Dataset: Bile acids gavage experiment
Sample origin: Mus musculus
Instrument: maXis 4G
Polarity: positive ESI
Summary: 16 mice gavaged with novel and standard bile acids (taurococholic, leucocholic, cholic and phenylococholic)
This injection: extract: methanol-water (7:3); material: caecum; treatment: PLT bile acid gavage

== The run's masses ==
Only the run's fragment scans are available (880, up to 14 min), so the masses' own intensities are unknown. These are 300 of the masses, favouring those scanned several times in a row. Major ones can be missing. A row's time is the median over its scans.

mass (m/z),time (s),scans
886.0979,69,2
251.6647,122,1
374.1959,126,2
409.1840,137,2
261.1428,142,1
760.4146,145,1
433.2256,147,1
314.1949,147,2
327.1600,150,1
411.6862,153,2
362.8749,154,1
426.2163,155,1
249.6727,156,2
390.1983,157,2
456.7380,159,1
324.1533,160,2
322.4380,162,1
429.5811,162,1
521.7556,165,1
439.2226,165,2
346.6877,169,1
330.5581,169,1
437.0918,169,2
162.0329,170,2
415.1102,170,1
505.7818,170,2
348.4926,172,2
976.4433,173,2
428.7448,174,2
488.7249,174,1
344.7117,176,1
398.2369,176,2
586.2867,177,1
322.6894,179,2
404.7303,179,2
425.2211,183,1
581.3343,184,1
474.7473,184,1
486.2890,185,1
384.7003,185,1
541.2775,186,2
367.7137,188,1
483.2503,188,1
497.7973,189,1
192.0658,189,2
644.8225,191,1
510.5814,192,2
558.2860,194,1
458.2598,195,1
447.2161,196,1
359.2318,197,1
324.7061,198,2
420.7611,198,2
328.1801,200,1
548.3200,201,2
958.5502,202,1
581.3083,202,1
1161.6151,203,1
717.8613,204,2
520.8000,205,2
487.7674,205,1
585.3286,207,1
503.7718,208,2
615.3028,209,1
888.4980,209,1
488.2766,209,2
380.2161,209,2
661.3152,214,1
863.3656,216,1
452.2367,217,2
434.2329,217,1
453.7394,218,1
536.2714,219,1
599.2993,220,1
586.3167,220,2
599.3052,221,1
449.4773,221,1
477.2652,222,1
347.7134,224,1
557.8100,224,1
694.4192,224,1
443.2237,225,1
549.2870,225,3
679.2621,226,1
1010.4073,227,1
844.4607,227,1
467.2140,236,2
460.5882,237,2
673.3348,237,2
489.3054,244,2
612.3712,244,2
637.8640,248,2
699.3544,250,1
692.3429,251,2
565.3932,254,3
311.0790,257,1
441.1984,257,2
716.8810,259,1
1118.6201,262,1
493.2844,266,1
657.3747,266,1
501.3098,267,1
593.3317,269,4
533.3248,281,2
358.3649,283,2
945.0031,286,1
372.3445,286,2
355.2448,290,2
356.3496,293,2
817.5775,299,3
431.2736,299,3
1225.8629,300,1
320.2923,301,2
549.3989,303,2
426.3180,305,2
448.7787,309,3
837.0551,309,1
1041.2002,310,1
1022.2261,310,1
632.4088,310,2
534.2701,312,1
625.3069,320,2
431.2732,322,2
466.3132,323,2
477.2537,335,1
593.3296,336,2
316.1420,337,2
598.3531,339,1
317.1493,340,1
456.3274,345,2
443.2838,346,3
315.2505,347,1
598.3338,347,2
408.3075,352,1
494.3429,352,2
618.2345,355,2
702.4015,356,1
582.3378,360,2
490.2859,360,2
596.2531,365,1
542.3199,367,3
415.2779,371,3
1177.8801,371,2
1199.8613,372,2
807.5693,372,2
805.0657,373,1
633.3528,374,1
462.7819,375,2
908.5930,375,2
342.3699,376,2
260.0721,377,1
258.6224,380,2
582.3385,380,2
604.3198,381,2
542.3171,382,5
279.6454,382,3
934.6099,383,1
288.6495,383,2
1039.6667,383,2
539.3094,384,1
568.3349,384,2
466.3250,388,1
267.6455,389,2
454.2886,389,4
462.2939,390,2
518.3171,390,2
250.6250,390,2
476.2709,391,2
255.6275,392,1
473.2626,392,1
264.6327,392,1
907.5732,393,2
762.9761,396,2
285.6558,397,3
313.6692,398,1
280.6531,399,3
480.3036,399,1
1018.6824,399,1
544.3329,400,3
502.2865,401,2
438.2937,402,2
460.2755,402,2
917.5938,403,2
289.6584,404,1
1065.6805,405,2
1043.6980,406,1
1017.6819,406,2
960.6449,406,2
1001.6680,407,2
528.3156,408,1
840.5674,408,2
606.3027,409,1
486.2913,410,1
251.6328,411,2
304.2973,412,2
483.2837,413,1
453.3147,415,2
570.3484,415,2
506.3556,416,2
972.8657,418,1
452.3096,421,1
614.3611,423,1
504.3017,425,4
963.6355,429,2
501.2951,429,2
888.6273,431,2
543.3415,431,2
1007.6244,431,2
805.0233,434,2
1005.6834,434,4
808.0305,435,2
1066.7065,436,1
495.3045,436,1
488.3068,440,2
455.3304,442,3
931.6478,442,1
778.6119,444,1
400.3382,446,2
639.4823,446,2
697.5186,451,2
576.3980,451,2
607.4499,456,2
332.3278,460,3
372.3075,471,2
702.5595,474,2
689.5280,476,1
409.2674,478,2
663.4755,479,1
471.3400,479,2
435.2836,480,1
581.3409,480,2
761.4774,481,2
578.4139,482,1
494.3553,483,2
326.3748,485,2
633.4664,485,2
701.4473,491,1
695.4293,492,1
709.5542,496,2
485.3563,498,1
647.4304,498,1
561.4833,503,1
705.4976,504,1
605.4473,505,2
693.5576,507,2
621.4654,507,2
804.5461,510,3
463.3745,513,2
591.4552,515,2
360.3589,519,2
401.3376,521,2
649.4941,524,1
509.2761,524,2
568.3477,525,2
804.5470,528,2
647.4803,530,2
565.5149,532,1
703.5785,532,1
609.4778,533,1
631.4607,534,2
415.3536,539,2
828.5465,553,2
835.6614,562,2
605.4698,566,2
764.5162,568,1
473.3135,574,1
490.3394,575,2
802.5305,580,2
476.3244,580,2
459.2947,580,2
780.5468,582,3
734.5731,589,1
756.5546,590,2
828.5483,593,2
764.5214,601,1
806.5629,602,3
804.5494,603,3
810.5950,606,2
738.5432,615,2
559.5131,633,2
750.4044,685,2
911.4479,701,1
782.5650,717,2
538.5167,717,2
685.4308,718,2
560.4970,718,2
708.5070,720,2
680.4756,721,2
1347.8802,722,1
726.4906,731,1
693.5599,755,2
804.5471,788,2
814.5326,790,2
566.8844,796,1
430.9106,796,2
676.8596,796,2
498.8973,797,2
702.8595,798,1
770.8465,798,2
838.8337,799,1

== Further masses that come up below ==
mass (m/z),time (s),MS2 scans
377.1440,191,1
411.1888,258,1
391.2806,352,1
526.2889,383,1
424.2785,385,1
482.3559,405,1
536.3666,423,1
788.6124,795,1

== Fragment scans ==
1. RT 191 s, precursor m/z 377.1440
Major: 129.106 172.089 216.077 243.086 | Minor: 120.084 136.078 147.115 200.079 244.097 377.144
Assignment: Tentatively Riboflavin, Cc1cc2nc3c(=O)[nH]c(=O)nc-3n(CC(O)C(O)C(O)CO)c2cc1C (C17H20N4O6, [M+H]+). (p = 0.58).
Chance of each structure for C17H20N4O6 [M+H]+: Riboflavin, Cc1cc2nc3c(=O)[nH]c(=O)nc-3n(CC(O)C(O)C(O)CO)c2cc1C 58%; Cc1ccc2c(nc3c(=O)[nH]c(=O)nc-3n2CC(O)C(O)C(O)CO)c1C 6%; other 36%
Assigned peaks: 172.089 C12H12O+•; 200.079 C8H12N2O4+•; 216.077 C11H10N3O2+; 244.097 C14H14NO3+; 377.144 precursor

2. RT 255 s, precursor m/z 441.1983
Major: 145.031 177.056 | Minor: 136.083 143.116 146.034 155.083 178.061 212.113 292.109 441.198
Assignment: Likely Diferuloyl putrescine, COc1cc(C=CC(=O)NCCCCNC(=O)C=Cc2ccc(O)c(OC)c2)ccc1O or a close isomer (C24H28N2O6, [M+H]+). (p = 0.76).
Chance of each structure for C24H28N2O6 [M+H]+: Diferuloyl putrescine, COc1cc(C=CC(=O)NCCCCNC(=O)C=Cc2ccc(O)c(OC)c2)ccc1O 47%; COc1ccc(C=CC(=O)NCCCCNC(=O)C=Cc2ccc(OC)c(O)c2)cc1O 3%; other 50%
Assigned peaks: 155.083 C7H11N2O2+; 177.056 C10H9O3+; 212.113 C7H18NO6+; 441.198 precursor

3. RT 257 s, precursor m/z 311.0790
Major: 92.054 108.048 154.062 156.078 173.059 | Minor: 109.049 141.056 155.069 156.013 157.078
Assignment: [M+H]+ of C12H14N4O4S, probably Sulfadimethoxine, COc1cc(NS(=O)(=O)c2ccc(N)cc2)nc(OC)n1. (p = 0.77).
Chance of each structure for C12H14N4O4S [M+H]+: Sulfadimethoxine, COc1cc(NS(=O)(=O)c2ccc(N)cc2)nc(OC)n1 77%; Sulfadoxine, COc1ncnc(NS(=O)(=O)c2ccc(N)cc2)c1OC 8%; sulphamoprine, COc1cc(OC)nc(NS(=O)(=O)c2ccc(N)cc2)n1 7%; other 8%
Assigned peaks: 108.048 C3H10NOS+; 141.056 C7H9O3+; 154.062 C6H8N3O2+ (*Nc1cc(OC)nc(OC)n1); 156.078 C6H10N3O2+ (*Nc1cc(OC)nc(OC)n1); 173.059 C9H7N3O+•

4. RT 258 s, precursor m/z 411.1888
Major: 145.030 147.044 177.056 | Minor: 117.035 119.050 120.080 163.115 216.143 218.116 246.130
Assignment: Tentatively COc1cc(C=CC(=O)NCCCCNC(=O)C=Cc2ccc(O)cc2)ccc1O (C23H26N2O5, [M+H]+). (p = 0.61). Likely class: Cinnamic acids and derivatives. A better scan would help confirm this.
Chance of each structure for C23H26N2O5 [M+H]+: COc1cc(C=CC(=O)NCCCCNC(=O)C=Cc2ccc(O)cc2)ccc1O 61%; Coumaroyl feruloylputrescine, COc1cc(C=CC(=O)N(CCCCN)C(=O)C=Cc2ccc(O)cc2)ccc1O 3%; other 36%
Assigned peaks: 119.050 C8H7O+; 145.030 C9H5O2+; 147.044 C9H7O2+; 177.056 C10H9O3+

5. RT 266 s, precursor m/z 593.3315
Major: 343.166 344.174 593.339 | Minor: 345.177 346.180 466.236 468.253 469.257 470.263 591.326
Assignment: Ion C33H45N4O6+, likely [M+H]+ of C33H44N4O6; structure open. (p = 0.88).
Chance of each structure for C33H44N4O6 [M+H]+: CCC1=C(C)C(=O)NC1CC1=NC(=Cc2[nH]c(CC3NC(=O)C(CC)C3C)c(C)c2CCC(=O)O)C(CCC(=O)O)=C1C (in silico) 12%; CCC=C(C)C(Cc1[nH]c(C=C2N=C(CC3NC(=O)C(C)=C3CC)C(C)=C2CCC(=O)O)c(CCC(=O)O)c1C)NC=O 4%; other 84%
Assigned peaks: 343.166 C19H23N2O4+; 344.174 C19H24N2O4+•; 468.253 C31H34NO3+; 469.257 C26H35N3O5+•; 593.339 precursor

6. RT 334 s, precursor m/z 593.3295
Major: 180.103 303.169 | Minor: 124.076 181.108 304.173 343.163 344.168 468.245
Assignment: Tentatively Urobilinogen, CCC1=C(C)C(Cc2[nH]c(Cc3[nH]c(CC4NC(=O)C(C)=C4CC)c(C)c3CCC(=O)O)c(CCC(=O)O)c2C)NC1=O (C33H44N4O6, [M+H]+). (p = 0.65).
Chance of each structure for C33H44N4O6 [M+H]+: Urobilinogen, CCC1=C(C)C(Cc2[nH]c(Cc3[nH]c(CC4NC(=O)C(C)=C4CC)c(C)c3CCC(=O)O)c(CCC(=O)O)c2C)NC1=O 65%; CCC1=C(C)C(Cc2[nH]c(Cc3[nH]c(CC4NC(=O)C(CC)=C4C)c(C)c3CCC(=O)O)c(CCC(=O)O)c2C)NC1=O 6%; other 29%
Assigned peaks: 124.076 C7H10NO+; 180.103 C10H14NO2+; 343.163 C14H23N4O6+

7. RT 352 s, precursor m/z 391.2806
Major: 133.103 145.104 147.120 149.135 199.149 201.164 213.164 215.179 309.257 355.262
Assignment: C24H38O4, seen as [M+H]+. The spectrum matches 12-Ketolithocholic acid, CC(CCC(=O)O)C1CCC2C3CCC4CC(O)CCC4(C)C3CC(=O)C12C (MSI level 2).
Assigned peaks: 199.149 C15H19+; 201.164 C15H21+; 213.164 C16H21+; 215.179 C16H23+; 309.257 C23H33+

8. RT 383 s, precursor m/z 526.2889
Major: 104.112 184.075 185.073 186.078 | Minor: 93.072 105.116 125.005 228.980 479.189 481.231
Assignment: Probably LPE 22:6, C27H44NO7P, as [M+H]+. A better scan would help confirm this. (p = 0.71).
Assigned peaks: 184.075 C12H10NO+

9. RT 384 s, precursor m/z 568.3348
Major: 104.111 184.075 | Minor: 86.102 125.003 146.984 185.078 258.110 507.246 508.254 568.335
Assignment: Tentatively the lipid LPC 22:6 (C30H50NO7P, [M+H]+). A better scan would help confirm this. (p = 0.60).
Assigned peaks: 146.984 C4H4O4P+; 184.075 C5H15NO4P+; 568.335 precursor

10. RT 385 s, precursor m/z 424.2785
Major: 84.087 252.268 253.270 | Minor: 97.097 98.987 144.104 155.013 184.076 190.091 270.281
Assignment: Tentatively the lipid LPE O-15:1 (C20H42NO6P, [M+H]+). (p = 0.61).
Assigned peaks: 252.268 C17H34N+

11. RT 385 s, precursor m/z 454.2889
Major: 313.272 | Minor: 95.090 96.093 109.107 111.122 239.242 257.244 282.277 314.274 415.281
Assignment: Fragments are those of a lysophosphatidylethanolamine. Mass fits LPE 16:0, C21H44NO7P, as [M+H]+. The spectrum gives chain length, not branching or attachment site.

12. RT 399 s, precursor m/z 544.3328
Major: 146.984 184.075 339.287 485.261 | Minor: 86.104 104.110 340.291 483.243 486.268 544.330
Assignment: Ion C26H52NNaO7P+, likely [M+Na]+ of C26H52NO7P; structure open. (p = 0.92). Likely class: Glycerophospholipids.
Assigned peaks: 146.984 C4H4O4P+; 339.287 C19H40NaO3+

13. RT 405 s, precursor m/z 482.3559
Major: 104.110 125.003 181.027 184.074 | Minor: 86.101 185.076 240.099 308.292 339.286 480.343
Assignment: Probably LPC O-16:0, C24H52NO6P, as [M+H]+. (p = 0.75).
Assigned peaks: 181.027 C5H10O5P+; 184.074 C5H15NO4P+; 240.099 C8H19NO5P+

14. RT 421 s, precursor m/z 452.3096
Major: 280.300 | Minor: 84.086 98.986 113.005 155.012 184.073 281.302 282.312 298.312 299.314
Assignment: Tentatively the lipid LPE O-17:1 (C22H46NO6P, [M+H]+). A better scan would help confirm this. (p = 0.55).
Assigned peaks: 280.300 C19H38N+; 298.312 C19H40NO+

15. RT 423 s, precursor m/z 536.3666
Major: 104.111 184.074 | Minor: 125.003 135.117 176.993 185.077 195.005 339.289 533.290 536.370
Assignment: Tentatively the lipid LPC 19:1 (C27H54NO7P, [M+H]+). A better scan would help confirm this. (p = 0.66).
Assigned peaks: 184.074 C5H15NO4P+; 339.289 C21H39O3+; 536.370 precursor

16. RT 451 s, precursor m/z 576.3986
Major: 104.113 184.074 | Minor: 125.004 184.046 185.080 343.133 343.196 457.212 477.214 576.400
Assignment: Probably LPC 22:2 or its isomer PC O-22:2, C30H58NO7P, as [M+H]+. (p = 0.78).
Assigned peaks: 184.074 C5H15NO4P+; 576.400 precursor

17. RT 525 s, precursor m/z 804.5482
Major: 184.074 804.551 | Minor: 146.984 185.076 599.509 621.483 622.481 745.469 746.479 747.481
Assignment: [M+H]+ of PC 38:7, C46H78NO8P. (p = 0.90).
Assigned peaks: 184.074 C5H15NO4P+; 622.481 C33H69NO7P+; 746.479 C42H69NO8P+; 804.551 precursor

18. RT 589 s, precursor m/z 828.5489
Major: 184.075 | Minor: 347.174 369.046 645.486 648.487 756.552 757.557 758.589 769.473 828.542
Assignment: Lipid: PC 40:9 (C48H78NO8P, [M+H]+).
Assigned peaks: 184.075 C12H10NO+; 645.486 C36H70O7P+; 757.557 C46H78O6P+

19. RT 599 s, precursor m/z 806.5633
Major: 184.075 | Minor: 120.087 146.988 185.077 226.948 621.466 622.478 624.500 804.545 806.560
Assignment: phosphatidylcholine; PC 38:6; C46H80NO8P; [M+H]+.
Assigned peaks: 621.466 C37H66O5P+

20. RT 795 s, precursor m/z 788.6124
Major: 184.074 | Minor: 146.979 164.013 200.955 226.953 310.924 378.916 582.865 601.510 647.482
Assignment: Tentatively the lipid PC 36:1 (C44H86NO8P, [M+H]+). A better scan would help confirm this. (p = 0.69).
Assigned peaks: 184.074 C5H15NO4P+

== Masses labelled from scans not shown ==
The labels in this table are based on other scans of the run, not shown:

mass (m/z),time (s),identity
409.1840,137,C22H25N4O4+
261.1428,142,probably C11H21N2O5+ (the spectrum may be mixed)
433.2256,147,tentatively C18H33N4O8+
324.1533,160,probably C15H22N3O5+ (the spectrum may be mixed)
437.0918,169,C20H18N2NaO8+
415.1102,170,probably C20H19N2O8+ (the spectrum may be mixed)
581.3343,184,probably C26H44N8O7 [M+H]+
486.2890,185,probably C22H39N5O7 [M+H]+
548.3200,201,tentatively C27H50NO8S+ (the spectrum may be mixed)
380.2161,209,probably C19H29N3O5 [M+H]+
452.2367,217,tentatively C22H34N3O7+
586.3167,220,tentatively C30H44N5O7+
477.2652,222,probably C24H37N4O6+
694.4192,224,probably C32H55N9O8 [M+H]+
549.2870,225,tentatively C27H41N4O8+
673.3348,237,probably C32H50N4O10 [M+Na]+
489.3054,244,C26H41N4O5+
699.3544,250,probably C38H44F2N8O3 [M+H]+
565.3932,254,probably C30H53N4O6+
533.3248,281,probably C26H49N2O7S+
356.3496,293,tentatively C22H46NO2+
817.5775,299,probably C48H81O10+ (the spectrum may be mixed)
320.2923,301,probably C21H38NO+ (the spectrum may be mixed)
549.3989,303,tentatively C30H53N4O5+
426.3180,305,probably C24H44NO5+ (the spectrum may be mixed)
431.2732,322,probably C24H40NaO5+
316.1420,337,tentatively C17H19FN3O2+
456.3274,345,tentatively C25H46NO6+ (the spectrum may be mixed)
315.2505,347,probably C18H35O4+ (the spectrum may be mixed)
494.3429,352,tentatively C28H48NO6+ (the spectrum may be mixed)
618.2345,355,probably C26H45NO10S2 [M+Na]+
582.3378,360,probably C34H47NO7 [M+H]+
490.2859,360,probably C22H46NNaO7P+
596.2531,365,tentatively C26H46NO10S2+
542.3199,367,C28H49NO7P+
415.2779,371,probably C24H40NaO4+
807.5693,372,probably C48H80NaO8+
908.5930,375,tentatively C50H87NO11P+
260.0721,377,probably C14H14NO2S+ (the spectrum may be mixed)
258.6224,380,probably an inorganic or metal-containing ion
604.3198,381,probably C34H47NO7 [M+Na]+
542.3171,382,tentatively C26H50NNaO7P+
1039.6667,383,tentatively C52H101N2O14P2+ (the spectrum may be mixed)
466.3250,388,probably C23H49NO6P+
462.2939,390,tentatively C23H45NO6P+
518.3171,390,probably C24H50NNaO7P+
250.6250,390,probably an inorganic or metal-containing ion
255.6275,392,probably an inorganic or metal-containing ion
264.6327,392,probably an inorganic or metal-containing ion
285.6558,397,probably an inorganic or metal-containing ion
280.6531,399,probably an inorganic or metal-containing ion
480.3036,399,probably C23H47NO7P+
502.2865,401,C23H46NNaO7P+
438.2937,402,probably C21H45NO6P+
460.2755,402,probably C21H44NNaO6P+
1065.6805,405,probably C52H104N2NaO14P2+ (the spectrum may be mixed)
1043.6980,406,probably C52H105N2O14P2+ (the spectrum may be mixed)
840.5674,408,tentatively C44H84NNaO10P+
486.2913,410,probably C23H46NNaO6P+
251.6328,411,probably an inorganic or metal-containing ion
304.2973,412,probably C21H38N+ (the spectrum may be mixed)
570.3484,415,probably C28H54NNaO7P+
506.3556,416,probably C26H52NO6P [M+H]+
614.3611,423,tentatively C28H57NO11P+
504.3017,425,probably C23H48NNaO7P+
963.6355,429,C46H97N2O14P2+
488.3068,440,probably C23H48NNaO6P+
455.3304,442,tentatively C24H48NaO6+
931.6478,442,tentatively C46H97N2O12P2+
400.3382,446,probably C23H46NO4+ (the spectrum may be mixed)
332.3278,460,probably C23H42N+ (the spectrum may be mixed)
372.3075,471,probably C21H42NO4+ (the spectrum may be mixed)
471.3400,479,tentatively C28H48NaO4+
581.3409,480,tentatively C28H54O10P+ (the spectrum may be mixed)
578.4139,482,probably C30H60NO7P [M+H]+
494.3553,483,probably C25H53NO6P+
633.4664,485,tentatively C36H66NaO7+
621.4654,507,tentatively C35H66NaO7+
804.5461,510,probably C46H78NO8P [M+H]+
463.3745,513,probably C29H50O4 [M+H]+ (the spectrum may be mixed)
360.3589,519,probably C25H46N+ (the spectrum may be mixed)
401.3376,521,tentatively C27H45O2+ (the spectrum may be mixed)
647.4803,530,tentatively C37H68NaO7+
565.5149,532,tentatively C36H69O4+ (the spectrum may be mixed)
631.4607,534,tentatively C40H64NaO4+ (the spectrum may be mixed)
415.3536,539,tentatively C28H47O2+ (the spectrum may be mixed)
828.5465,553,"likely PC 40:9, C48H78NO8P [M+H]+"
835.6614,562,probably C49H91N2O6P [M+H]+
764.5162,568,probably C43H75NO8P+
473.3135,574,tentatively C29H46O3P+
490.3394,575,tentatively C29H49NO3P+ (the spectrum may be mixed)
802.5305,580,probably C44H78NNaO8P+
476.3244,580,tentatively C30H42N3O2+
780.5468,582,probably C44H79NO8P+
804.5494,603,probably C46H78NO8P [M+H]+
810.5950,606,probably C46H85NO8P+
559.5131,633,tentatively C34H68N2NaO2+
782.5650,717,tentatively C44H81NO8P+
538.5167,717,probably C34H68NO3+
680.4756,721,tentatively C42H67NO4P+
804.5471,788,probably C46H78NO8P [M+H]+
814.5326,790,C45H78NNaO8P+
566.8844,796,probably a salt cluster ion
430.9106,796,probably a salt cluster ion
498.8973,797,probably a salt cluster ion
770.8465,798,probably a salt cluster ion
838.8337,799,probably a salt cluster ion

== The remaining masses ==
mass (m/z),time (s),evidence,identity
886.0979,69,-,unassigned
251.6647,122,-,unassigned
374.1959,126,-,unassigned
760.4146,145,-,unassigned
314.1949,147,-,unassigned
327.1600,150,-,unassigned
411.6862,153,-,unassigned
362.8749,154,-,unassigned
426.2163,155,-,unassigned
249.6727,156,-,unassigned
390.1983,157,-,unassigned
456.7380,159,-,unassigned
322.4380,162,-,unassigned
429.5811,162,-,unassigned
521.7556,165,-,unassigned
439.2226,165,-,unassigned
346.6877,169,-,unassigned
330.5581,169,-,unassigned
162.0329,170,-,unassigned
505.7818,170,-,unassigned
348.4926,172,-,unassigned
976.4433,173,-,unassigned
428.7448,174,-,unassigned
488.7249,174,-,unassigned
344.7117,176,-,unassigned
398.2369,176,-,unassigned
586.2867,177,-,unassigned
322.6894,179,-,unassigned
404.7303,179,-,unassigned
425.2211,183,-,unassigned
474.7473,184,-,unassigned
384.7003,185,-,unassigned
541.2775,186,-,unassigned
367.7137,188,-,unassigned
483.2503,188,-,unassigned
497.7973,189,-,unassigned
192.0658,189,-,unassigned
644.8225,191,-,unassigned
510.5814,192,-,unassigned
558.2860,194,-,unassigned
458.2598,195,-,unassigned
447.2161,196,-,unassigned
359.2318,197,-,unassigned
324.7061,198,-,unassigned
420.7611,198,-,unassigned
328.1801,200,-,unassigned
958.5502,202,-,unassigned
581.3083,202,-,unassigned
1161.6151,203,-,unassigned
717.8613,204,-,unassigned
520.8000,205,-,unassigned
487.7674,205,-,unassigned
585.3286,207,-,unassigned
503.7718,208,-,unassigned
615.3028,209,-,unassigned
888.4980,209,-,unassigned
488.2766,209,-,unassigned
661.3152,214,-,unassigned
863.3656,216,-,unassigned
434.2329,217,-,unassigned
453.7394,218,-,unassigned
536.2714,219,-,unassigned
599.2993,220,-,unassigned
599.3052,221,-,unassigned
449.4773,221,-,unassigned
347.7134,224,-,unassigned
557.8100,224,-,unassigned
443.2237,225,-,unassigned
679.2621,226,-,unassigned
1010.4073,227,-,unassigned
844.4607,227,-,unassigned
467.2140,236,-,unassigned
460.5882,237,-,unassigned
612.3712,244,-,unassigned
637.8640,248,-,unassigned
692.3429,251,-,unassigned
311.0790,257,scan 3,"likely Sulfadimethoxine, C12H14N4O4S [M+H]+, often an added standard"
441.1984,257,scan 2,"likely Diferuloyl putrescine or an isomer, C24H28N2O6 [M+H]+"
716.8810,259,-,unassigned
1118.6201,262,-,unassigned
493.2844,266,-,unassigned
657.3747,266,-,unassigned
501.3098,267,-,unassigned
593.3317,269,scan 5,probably C33H44N4O6 [M+H]+
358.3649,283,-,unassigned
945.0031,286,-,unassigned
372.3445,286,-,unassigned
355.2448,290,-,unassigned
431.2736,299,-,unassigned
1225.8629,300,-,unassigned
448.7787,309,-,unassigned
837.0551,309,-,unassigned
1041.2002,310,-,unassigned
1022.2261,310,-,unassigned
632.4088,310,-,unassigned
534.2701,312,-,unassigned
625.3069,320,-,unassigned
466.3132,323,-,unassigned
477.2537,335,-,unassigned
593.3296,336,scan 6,"tentatively Urobilinogen, C33H44N4O6 [M+H]+"
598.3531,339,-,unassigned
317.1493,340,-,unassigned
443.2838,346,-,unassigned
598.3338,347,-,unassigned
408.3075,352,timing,probably [M+NH4]+ of the molecule that gives 391.2806 (putatively 12-Ketolithocholic acid)
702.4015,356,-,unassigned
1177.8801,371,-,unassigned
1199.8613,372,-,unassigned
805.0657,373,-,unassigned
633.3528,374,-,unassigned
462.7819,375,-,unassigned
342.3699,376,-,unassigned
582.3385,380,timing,probably [M+H]+ of the molecule that gives 604.3198 (C34H47NO7)
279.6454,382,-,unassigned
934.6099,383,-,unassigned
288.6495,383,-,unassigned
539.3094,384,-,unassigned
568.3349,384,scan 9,"tentatively LPC 22:6, C30H50NO7P [M+H]+"
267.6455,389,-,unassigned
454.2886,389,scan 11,"LPE 16:0, C21H44NO7P [M+H]+"
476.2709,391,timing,probably [M+Na]+ of the molecule that gives 454.2886 (LPE 16:0)
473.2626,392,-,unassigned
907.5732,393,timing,probably [2M+H]+ of the molecule that gives 454.2886 (LPE 16:0)
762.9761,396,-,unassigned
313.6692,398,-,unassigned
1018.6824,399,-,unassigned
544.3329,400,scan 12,probably C26H52NO7P [M+Na]+
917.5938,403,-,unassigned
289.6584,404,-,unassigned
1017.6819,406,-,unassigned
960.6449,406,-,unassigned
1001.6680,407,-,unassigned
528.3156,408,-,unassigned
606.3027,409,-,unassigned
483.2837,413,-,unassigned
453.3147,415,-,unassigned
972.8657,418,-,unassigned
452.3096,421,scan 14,"tentatively LPE O-17:1, C22H46NO6P [M+H]+"
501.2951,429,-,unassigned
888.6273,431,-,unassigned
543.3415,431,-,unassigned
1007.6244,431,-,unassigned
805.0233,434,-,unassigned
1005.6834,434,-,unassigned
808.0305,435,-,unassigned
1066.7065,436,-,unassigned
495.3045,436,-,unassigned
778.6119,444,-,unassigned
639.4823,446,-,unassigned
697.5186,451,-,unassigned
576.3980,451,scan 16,"likely LPC 22:2 or its isomer PC O-22:2, C30H58NO7P [M+H]+"
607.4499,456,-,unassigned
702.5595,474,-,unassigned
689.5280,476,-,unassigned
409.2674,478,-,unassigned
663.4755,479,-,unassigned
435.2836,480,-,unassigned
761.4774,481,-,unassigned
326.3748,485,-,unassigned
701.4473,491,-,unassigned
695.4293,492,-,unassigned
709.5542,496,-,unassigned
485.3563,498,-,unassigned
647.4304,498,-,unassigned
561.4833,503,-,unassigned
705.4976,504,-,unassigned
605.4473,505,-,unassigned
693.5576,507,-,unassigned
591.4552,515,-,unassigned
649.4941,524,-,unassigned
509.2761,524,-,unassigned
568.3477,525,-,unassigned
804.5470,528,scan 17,"PC 38:7, C46H78NO8P [M+H]+"
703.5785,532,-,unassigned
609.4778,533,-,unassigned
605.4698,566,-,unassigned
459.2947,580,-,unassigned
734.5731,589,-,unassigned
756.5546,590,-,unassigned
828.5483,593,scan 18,"PC 40:9, C48H78NO8P [M+H]+"
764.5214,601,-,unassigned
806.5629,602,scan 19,"PC 38:6, C46H80NO8P [M+H]+"
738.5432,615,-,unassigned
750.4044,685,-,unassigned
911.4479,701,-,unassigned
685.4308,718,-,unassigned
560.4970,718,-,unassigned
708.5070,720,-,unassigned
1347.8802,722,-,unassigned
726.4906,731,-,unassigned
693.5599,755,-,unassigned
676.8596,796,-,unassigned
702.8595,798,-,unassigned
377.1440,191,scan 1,"tentatively Riboflavin, C17H20N4O6 [M+H]+"
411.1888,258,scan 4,"tentatively COc1cc(C=CC(=O)NCCCCNC(=O)C=Cc2ccc(O)cc2)ccc1O, C23H26N2O5 [M+H]+"
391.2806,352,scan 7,"putatively 12-Ketolithocholic acid, C24H38O4 [M+H]+"
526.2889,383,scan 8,"likely LPE 22:6, C27H44NO7P [M+H]+"
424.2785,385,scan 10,"tentatively LPE O-15:1, C20H42NO6P [M+H]+"
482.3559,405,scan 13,"likely LPC O-16:0, C24H52NO6P [M+H]+"
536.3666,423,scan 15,"tentatively LPC 19:1, C27H54NO7P [M+H]+"
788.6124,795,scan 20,"tentatively PC 36:1, C44H86NO8P [M+H]+"

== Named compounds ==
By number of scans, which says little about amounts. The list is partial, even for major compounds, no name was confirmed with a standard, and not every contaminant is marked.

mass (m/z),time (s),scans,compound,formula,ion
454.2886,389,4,LPE 16:0,C21H44NO7P,[M+H]+
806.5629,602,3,PC 38:6,C46H80NO8P,[M+H]+
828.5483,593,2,PC 40:9,C48H78NO8P,[M+H]+
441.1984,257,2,likely Diferuloyl putrescine or an isomer,C24H28N2O6,[M+H]+
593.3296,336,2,tentatively Urobilinogen,C33H44N4O6,[M+H]+
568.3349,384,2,tentatively LPC 22:6,C30H50NO7P,[M+H]+
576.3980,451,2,likely LPC 22:2 or its isomer PC O-22:2,C30H58NO7P,[M+H]+
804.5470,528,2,PC 38:7,C46H78NO8P,[M+H]+
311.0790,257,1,"likely Sulfadimethoxine, often an added standard",C12H14N4O4S,[M+H]+
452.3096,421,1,tentatively LPE O-17:1,C22H46NO6P,[M+H]+
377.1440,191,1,tentatively Riboflavin,C17H20N4O6,[M+H]+
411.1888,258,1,tentatively COc1cc(C=CC(=O)NCCCCNC(=O)C=Cc2ccc(O)cc2)ccc1O,C23H26N2O5,[M+H]+
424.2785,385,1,tentatively LPE O-15:1,C20H42NO6P,[M+H]+
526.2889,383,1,likely LPE 22:6,C27H44NO7P,[M+H]+
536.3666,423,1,tentatively LPC 19:1,C27H54NO7P,[M+H]+
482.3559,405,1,likely LPC O-16:0,C24H52NO6P,[M+H]+
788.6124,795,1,tentatively PC 36:1,C44H86NO8P,[M+H]+
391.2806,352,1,putatively 12-Ketolithocholic acid,C24H38O4,[M+H]+